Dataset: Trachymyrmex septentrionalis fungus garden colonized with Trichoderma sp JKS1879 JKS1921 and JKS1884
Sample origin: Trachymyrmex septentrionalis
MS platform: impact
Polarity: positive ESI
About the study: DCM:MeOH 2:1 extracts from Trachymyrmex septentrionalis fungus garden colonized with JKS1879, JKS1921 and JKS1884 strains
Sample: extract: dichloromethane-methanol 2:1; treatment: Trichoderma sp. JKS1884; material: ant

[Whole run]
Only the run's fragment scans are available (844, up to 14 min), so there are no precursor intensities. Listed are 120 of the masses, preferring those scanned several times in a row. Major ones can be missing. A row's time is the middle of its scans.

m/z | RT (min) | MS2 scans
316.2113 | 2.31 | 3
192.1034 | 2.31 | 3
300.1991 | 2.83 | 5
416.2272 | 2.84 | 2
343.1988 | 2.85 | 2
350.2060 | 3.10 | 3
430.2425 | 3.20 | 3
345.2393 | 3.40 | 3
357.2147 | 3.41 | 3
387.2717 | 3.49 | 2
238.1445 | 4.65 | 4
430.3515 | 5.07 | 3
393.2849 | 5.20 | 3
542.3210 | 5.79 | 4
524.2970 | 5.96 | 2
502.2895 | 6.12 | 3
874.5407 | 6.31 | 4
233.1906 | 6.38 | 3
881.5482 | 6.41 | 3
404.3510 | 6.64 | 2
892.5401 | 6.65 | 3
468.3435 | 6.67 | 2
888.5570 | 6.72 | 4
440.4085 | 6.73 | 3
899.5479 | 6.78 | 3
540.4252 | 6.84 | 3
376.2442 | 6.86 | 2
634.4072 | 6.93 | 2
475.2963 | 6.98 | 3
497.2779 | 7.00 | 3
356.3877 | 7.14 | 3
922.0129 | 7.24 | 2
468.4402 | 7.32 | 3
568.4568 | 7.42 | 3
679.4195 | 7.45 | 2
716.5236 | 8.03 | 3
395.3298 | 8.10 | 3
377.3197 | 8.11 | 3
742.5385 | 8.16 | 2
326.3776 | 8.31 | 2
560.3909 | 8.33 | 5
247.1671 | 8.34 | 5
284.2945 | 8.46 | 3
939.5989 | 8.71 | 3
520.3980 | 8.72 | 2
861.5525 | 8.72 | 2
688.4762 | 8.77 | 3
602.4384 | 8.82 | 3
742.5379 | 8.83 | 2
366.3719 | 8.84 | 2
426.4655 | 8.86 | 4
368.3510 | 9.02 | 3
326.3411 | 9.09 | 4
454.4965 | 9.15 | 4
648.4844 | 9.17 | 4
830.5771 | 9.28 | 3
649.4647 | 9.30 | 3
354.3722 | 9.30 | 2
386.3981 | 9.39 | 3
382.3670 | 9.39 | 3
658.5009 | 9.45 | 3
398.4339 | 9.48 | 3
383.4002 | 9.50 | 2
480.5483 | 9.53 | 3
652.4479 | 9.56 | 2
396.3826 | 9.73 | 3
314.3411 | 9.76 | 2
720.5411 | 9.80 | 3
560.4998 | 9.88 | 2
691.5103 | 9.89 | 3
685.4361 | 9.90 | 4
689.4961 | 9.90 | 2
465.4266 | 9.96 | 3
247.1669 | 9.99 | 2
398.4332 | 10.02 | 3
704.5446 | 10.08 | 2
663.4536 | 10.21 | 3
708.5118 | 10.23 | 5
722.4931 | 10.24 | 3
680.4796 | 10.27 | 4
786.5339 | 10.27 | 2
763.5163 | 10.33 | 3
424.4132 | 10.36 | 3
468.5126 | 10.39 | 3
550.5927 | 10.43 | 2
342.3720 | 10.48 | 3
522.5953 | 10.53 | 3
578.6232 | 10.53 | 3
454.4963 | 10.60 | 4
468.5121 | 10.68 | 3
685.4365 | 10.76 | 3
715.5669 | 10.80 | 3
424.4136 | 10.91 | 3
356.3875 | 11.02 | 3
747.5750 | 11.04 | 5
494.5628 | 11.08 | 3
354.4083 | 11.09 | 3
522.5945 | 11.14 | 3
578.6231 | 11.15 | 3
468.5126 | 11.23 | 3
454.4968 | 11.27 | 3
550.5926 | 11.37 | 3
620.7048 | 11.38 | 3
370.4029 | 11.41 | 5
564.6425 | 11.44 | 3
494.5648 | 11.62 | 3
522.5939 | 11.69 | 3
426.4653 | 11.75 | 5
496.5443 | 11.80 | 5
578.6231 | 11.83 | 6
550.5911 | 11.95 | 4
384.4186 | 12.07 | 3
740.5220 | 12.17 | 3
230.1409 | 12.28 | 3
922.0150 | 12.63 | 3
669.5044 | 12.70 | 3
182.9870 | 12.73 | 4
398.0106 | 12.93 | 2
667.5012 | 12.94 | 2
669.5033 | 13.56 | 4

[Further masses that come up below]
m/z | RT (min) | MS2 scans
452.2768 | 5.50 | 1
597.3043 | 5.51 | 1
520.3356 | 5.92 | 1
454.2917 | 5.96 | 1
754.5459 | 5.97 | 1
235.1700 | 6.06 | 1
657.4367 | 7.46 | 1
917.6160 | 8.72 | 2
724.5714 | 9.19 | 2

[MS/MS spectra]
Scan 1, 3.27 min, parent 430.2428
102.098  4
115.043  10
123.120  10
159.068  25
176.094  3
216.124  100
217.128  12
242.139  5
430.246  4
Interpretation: Likely COC(=O)CCC(=O)OCCN1C(C)(C)CC(OC(=O)CCC(=O)OC)CC1(C)C (C21H35NO8, [M+H]+). Confidence 0.78. Likely class: Carboxylic acids and derivatives.
Assigned peaks:
- 430.246 precursor
- 242.139 C12H20NO4+
- 216.124 C10H18NO4+
- 159.068 C10H9NO+•
Chance of each structure for C21H35NO8 [M+H]+:
- COC(=O)CCC(=O)OCCN1C(C)(C)CC(OC(=O)CCC(=O)OC)CC1(C)C 0.78
- other 0.22

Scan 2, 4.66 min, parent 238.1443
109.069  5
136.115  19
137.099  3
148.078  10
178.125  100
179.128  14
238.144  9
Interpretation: Likely formula C13H19NO3 ([M+H]+, ion C13H20NO3+). A better scan would help confirm this. Confidence 0.82.
Assigned peaks:
- 238.144 precursor
- 178.125 C11H16NO+ (loss of C2H4O2)
- 148.078 C9H10NO+ (loss of C4H10O2)

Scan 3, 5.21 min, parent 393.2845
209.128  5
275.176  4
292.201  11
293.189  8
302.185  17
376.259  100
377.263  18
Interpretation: [M+NH4]+ of C21H33N3O3; best candidate, uncertain: CC(C)(C)C(=O)Nc1cc(NC(=O)C(C)(C)C)cc(NC(=O)C(C)(C)C)c1. Confidence 0.67.
Assigned peaks:
- 376.259 C21H34N3O3+ (loss of NH3)
- 293.189 C16H25N2O3+
- 209.128 C11H17N2O2+
Chance of each structure for C21H33N3O3 [M+NH4]+:
- CC(C)(C)C(=O)Nc1cc(NC(=O)C(C)(C)C)cc(NC(=O)C(C)(C)C)c1 0.67
- N-[3,5-bis(2-methylbutanoylamino)phenyl]-2-methylbutanamide, CCC(C)C(=O)Nc1cc(NC(=O)C(C)CC)cc(NC(=O)C(C)CC)c1 0.05
- other 0.28

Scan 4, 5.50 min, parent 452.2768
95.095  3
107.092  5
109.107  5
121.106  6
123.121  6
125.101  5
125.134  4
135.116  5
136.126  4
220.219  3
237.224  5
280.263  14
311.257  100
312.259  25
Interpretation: lysophosphatidylethanolamine; LPE 16:1; C21H42NO7P; [M+H]+.
Assigned peaks:
- 280.263 C18H34NO+
- 237.224 C16H29O+
- 125.134 C9H17+

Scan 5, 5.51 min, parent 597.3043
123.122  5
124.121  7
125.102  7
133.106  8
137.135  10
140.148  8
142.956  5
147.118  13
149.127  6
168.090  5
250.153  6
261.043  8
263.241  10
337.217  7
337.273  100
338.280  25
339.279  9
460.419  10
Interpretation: A weak lead: LPI 18:2, C27H49O12P, [M+H]+. Confidence 0.65.
Assigned peaks:
- 337.273 C21H37O3+
- 337.217 C16H34O5P+
- 261.043 C13H9O6+
- 147.118 C11H15+

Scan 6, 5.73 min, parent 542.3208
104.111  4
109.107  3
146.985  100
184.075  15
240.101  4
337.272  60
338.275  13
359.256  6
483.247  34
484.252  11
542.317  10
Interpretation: Likely formula C26H50NO7P ([M+Na]+, ion C26H50NNaO7P+). Confidence 0.99. Likely class: Glycerophospholipids.
Assigned peaks:
- 483.247 C23H41NaO7P+ (loss of C3H9N)
- 359.256 C21H36NaO3+
- 337.272 C19H38NaO3+
- 146.985 C4H4O4P+

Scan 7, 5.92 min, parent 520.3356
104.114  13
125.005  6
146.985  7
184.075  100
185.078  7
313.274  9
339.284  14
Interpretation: A weak lead: LPC 18:2, C26H50NO7P, [M+H]+. Confidence 0.56.
Assigned peaks:
- 313.274 C19H37O3+
- 184.075 C5H15NO4P+
- 146.985 C4H4O4P+

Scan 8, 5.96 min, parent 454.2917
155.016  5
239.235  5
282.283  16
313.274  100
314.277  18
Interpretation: Level 3: LPE 16:0 | C21H44NO7P | [M+H]+.
Assigned peaks:
- 313.274 C19H37O3+
- 282.283 C18H36NO+

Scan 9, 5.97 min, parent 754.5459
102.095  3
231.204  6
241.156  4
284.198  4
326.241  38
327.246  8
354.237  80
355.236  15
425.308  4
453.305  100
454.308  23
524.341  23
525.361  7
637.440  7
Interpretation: Tentatively CCCCCCCC(=O)NCC(=O)NC(C)C(=O)NC(CC(C)C)C(=O)NC(C)(C)C(=O)NC(C)C(=O)NC(C(=O)NC(CO)CC(C)C)C(C)CC or a related isomer (C38H71N7O8, [M+H]+). Confidence 0.52. Likely class: Polypeptides.
Assigned peaks:
- 525.361 C22H49N6O8+
- 524.341 C21H46N7O8+
- 453.305 C18H41N6O7+
- 354.237 C13H32N5O6+
- 326.241 C12H32N5O5+
- 284.198 C14H26N3O3+
- 241.156 C12H21N2O3+

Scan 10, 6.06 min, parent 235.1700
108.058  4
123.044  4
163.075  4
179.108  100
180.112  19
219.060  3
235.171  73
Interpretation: C15H22O2, seen as [M+H]+; assigned to 3,5-Ditert-butyl-4-hydroxybenzaldehyde, CC(C)(C)c1cc(C=O)cc(C(C)(C)C)c1O. Confidence 0.90.
Assigned peaks:
- 235.171 precursor
- 179.108 C11H15O2+ (loss of C4H8)
- 123.044 C7H7O2+
Chance of each structure for C15H22O2 [M+H]+:
- 3,5-Ditert-butyl-4-hydroxybenzaldehyde, CC(C)(C)c1cc(C=O)cc(C(C)(C)C)c1O 0.90
- 3,5-Di-tert-butylsalicylaldehyde, CC(C)(C)c1cc(C=O)c(O)c(C(C)(C)C)c1 0.05
- other 0.05

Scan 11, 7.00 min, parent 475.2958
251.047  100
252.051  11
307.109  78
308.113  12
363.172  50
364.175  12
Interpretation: Likely formula C28H43O4P ([M+H]+, ion C28H44O4P+). Confidence 0.90.
Assigned peaks:
- 363.172 C20H28O4P+
- 307.109 C16H20O4P+
- 251.047 C12H12O4P+

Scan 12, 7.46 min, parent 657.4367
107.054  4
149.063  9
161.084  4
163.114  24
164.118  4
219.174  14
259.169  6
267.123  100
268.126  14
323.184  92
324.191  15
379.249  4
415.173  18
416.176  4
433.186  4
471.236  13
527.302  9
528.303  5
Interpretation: [M+H]+ of C39H60O8; best candidate, uncertain: CC(C)(C)c1cc(CCC(=O)OCC(CO)(CO)COC(=O)CCc2cc(C(C)(C)C)c(O)c(C(C)(C)C)c2)cc(C(C)(C)C)c1O.

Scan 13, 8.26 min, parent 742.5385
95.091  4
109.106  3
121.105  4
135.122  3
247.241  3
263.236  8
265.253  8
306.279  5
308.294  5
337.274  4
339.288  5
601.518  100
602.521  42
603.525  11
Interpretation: PE 36:3, C41H76NO8P, [M+H]+; phosphatidylethanolamine by its class-specific fragments.
Assigned peaks:
- 306.279 C20H36NO+
- 265.253 C18H33O+

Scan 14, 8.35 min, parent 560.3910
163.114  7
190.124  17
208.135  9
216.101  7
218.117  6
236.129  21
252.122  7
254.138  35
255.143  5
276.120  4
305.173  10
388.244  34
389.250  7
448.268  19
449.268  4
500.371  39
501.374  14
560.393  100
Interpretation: Likely formula C31H55NO6 ([M+Na]+, ion C31H55NNaO6+). Confidence 0.84.
Assigned peaks:
- 560.393 precursor
- 500.371 C29H51NNaO4+ (loss of C2H4O2)
- 448.268 C23H39NNaO6+
- 305.173 C16H26NaO4+
- 252.122 C11H19NNaO4+
- 236.129 C13H18NO3+
- 218.117 C11H17NNaO2+
- 216.101 C11H15NNaO2+
- 208.135 C12H18NO2+
- 190.124 C12H16NO+
- 163.114 C11H15O+

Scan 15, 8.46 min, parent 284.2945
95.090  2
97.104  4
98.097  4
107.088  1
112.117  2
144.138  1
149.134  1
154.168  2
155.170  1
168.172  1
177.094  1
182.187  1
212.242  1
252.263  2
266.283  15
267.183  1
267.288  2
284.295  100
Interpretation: Likely formula C18H37NO ([M+H]+, ion C18H38NO+).

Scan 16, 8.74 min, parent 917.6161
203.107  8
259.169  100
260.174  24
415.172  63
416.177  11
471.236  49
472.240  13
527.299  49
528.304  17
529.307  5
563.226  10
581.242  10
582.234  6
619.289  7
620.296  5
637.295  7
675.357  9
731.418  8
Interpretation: Likely CC(C)(C)c1cc(CCC(=O)OCC(CO)(COC(=O)CCc2cc(C(C)(C)C)c(O)c(C(C)(C)C)c2)COC(=O)CCc2cc(C(C)(C)C)c(O)c(C(C)(C)C)c2)cc(C(C)(C)C)c1O (C56H84O10, [M+H]+). Confidence 0.73.
Assigned peaks:
- 731.418 C44H59O9+
- 675.357 C40H51O9+
- 619.289 C36H43O9+
- 581.242 C32H37O10+
- 527.299 C31H43O7+
- 471.236 C34H31O2+
- 415.172 C30H23O2+
- 259.169 C17H23O2+
- 203.107 C13H15O2+
Chance of each structure for C56H84O10 [M+H]+:
- CC(C)(C)c1cc(CCC(=O)OCC(CO)(COC(=O)CCc2cc(C(C)(C)C)c(O)c(C(C)(C)C)c2)COC(=O)CCc2cc(C(C)(C)C)c(O)c(C(C)(C)C)c2)cc(C(C)(C)C)c1O 0.73
- other 0.27

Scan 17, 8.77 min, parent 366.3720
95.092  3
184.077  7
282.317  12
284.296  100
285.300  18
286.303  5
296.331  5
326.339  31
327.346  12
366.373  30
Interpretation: Tentatively N-cyclohexyloctadecanamide, CCCCCCCCCCCCCCCCCC(=O)NC1CCCCC1 or a related isomer (C24H47NO, [M+H]+). Confidence 0.58.
Assigned peaks:
- 366.373 precursor
- 296.331 C20H42N+ (loss of C4H6O)
- 284.296 C18H38NO+ (loss of C6H10)
- 282.317 C19H40N+ (loss of C5H8O)

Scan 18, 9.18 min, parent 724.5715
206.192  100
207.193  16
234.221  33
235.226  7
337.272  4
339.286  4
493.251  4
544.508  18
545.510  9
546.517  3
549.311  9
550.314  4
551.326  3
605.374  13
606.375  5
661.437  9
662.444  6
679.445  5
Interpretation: A weak lead: HexCer 36:3;O2, C42H77NO8, [M+H]+. Confidence 0.65.
Assigned peaks:
- 545.510 C40H65+
- 234.221 C16H28N+
- 206.192 C14H24N+

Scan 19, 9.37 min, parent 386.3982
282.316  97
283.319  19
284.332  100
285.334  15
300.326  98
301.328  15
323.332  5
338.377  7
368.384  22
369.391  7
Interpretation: Likely formula C24H51NO2 ([M+H]+, ion C24H52NO2+). Confidence 0.72.
Assigned peaks:
- 323.332 C22H43O+
- 300.326 C19H42NO+ (loss of C5H10O)
- 284.332 C19H42N+
- 282.316 C19H40N+

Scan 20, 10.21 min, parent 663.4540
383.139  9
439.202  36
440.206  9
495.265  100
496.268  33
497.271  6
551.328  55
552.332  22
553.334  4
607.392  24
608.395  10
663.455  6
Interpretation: Level 2: Tris(2,4-di-tert-butylphenyl)phosphate | C42H63O4P | [M+H]+ | CC(C)(C)c1ccc(OP(=O)(Oc2ccc(C(C)(C)C)cc2C(C)(C)C)Oc2ccc(C(C)(C)C)cc2C(C)(C)C)c(C(C)(C)C)c1.
Assigned peaks:
- 663.455 precursor
- 607.392 C38H56O4P+ (loss of C4H8)
- 551.328 C34H48O4P+
- 495.265 C30H40O4P+
- 439.202 C26H32O4P+

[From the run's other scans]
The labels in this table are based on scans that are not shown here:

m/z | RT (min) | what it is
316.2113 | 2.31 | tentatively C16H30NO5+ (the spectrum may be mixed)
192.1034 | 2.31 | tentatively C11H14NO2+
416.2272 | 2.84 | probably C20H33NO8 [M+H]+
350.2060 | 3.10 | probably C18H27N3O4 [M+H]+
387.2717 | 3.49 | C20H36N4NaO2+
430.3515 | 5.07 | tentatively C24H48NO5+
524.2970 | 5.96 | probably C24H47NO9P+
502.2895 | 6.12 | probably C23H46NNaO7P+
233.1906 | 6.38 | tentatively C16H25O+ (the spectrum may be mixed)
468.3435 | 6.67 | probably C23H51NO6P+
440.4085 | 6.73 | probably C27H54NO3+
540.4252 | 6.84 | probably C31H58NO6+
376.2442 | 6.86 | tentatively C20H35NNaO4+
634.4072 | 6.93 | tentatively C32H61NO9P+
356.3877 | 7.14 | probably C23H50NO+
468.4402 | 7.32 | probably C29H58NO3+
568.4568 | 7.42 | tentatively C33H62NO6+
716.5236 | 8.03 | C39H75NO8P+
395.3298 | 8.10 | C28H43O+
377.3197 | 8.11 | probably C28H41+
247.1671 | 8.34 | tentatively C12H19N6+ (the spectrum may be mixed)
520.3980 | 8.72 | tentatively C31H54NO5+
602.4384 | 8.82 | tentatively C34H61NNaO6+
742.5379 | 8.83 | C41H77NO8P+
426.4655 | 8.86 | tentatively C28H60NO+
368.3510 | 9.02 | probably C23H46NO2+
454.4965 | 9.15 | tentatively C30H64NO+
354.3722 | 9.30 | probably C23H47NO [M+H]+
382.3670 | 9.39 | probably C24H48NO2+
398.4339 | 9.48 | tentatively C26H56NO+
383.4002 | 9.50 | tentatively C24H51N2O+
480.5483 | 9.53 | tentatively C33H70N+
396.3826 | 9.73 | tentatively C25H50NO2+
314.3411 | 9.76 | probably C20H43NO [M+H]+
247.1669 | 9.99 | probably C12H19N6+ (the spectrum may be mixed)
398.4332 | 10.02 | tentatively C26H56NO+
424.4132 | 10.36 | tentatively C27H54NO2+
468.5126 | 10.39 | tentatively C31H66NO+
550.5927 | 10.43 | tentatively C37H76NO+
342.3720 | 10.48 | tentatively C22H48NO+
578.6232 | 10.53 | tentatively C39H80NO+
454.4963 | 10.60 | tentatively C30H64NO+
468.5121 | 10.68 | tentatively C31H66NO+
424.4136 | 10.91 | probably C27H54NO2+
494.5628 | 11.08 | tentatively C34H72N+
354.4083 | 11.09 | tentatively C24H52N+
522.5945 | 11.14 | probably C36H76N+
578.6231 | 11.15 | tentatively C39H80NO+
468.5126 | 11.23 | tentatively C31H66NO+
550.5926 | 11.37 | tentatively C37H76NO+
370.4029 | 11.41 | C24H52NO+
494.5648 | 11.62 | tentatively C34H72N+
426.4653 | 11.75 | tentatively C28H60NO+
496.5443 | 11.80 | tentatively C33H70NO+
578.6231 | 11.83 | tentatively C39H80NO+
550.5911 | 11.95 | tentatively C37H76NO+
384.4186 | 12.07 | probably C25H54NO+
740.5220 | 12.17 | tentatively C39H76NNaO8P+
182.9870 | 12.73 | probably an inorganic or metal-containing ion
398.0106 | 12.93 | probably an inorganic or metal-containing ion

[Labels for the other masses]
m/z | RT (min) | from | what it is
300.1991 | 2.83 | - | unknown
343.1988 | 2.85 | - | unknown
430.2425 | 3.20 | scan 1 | likely COC(=O)CCC(=O)OCCN1C(C)(C)CC(OC(=O)CCC(=O)OC)CC1(C)C, C21H35NO8 [M+H]+, usually a lab contaminant
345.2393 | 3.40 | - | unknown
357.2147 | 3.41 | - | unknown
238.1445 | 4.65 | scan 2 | probably C13H19NO3 [M+H]+
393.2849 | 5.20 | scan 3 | tentatively CC(C)(C)C(=O)Nc1cc(NC(=O)C(C)(C)C)cc(NC(=O)C(C)(C)C)c1, C21H33N3O3 [M+NH4]+, usually a lab contaminant
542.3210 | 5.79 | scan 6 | probably C26H50NO7P [M+Na]+
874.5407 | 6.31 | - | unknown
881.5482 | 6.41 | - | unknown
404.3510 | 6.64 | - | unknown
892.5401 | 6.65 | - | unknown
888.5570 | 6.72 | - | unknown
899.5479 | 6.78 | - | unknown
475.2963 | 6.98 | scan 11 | probably C28H43O4P [M+H]+
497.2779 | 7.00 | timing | probably [M+Na]+ of the molecule that gives 475.2963 (C28H43O4P)
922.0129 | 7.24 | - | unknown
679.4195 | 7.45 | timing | probably [M+Na]+ of the molecule that gives 657.4367 (C39H60O8), usually a lab contaminant
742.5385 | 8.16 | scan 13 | PE 36:3, C41H76NO8P [M+H]+
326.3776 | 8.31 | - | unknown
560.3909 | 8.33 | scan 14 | probably C31H55NO6 [M+Na]+
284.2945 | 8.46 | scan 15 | probably C18H37NO [M+H]+
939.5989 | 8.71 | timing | probably [M+Na]+ of the molecule that gives 917.6160 (C56H84O10), usually a lab contaminant
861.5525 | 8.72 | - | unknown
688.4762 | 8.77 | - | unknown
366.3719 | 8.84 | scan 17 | tentatively N-cyclohexyloctadecanamide or an isomer, C24H47NO [M+H]+, usually a lab contaminant
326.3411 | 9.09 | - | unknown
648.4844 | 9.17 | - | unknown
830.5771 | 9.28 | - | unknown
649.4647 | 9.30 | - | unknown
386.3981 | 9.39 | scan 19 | probably C24H51NO2 [M+H]+
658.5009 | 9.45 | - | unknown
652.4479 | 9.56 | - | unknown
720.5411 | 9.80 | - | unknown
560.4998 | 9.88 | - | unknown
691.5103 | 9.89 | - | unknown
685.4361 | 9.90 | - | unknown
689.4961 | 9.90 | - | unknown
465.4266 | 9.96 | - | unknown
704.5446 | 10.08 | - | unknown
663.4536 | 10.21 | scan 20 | putatively Tris(2,4-di-tert-butylphenyl)phosphate, C42H63O4P [M+H]+, usually a lab contaminant
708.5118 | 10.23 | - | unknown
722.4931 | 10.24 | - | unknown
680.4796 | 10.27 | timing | probably [M+NH4]+ of the molecule that gives 663.4536 (putatively Tris(2,4-di-tert-butylphenyl)phosphate), usually a lab contaminant
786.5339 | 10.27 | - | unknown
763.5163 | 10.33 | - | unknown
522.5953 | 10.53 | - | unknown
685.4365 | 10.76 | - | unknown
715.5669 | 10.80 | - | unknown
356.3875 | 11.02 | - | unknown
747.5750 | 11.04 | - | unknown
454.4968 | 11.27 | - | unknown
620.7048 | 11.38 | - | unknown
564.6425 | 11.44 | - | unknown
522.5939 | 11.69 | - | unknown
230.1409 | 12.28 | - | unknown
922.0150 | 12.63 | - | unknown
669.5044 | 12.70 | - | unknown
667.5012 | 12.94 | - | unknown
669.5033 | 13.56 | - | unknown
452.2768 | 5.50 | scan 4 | LPE 16:1, C21H42NO7P [M+H]+
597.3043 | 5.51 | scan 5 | tentatively LPI 18:2, C27H49O12P [M+H]+
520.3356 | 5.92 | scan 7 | tentatively LPC 18:2, C26H50NO7P [M+H]+
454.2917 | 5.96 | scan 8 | LPE 16:0, C21H44NO7P [M+H]+
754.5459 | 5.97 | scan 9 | tentatively CCCCCCCC(=O)NCC(=O)NC(C)C(=O)NC(CC(C)C)C(=O)NC(C)(C)C(=O)NC(C)C(=O)NC(C(=O)NC(CO)CC(C)C)C(C)CC or an isomer, C38H71N7O8 [M+H]+
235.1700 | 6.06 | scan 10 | 3,5-Ditert-butyl-4-hydroxybenzaldehyde, C15H22O2 [M+H]+, usually a lab contaminant
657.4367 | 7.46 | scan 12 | tentatively CC(C)(C)c1cc(CCC(=O)OCC(CO)(CO)COC(=O)CCc2cc(C(C)(C)C)c(O)c(C(C)(C)C)c2)cc(C(C)(C)C)c1O, C39H60O8 [M+H]+, usually a lab contaminant
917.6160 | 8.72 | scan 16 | likely CC(C)(C)c1cc(CCC(=O)OCC(CO)(COC(=O)CCc2cc(C(C)(C)C)c(O)c(C(C)(C)C)c2)COC(=O)CCc2cc(C(C)(C)C)c(O)c(C(C)(C)C)c2)cc(C(C)(C)C)c1O, C56H84O10 [M+H]+, usually a lab contaminant
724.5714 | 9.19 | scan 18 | tentatively HexCer 36:3;O2, C42H77NO8 [M+H]+

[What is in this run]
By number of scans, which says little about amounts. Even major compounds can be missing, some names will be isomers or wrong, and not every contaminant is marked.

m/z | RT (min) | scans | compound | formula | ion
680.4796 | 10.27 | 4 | putatively Tris(2,4-di-tert-butylphenyl)phosphate, usually a lab contaminant | C42H63O4P | probably [M+NH4]+
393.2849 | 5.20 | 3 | tentatively CC(C)(C)C(=O)Nc1cc(NC(=O)C(C)(C)C)cc(NC(=O)C(C)(C)C)c1, usually a lab contaminant | C21H33N3O3 | [M+NH4]+
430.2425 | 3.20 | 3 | likely COC(=O)CCC(=O)OCCN1C(C)(C)CC(OC(=O)CCC(=O)OC)CC1(C)C, usually a lab contaminant | C21H35NO8 | [M+H]+
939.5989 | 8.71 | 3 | likely CC(C)(C)c1cc(CCC(=O)OCC(CO)(COC(=O)CCc2cc(C(C)(C)C)c(O)c(C(C)(C)C)c2)COC(=O)CCc2cc(C(C)(C)C)c(O)c(C(C)(C)C)c2)cc(C(C)(C)C)c1O, usually a lab contaminant | C56H84O10 | probably [M+Na]+
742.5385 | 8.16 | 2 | PE 36:3 | C41H76NO8P | [M+H]+
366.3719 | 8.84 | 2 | tentatively N-cyclohexyloctadecanamide or an isomer, usually a lab contaminant | C24H47NO | [M+H]+
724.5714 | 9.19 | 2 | tentatively HexCer 36:3;O2 | C42H77NO8 | [M+H]+
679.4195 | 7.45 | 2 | tentatively CC(C)(C)c1cc(CCC(=O)OCC(CO)(CO)COC(=O)CCc2cc(C(C)(C)C)c(O)c(C(C)(C)C)c2)cc(C(C)(C)C)c1O, usually a lab contaminant | C39H60O8 | probably [M+Na]+
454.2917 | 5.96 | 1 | LPE 16:0 | C21H44NO7P | [M+H]+
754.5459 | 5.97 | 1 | tentatively CCCCCCCC(=O)NCC(=O)NC(C)C(=O)NC(CC(C)C)C(=O)NC(C)(C)C(=O)NC(C)C(=O)NC(C(=O)NC(CO)CC(C)C)C(C)CC or an isomer | C38H71N7O8 | [M+H]+
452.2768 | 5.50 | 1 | LPE 16:1 | C21H42NO7P | [M+H]+
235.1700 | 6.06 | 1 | 3,5-Ditert-butyl-4-hydroxybenzaldehyde, usually a lab contaminant | C15H22O2 | [M+H]+
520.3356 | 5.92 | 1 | tentatively LPC 18:2 | C26H50NO7P | [M+H]+
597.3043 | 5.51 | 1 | tentatively LPI 18:2 | C27H49O12P | [M+H]+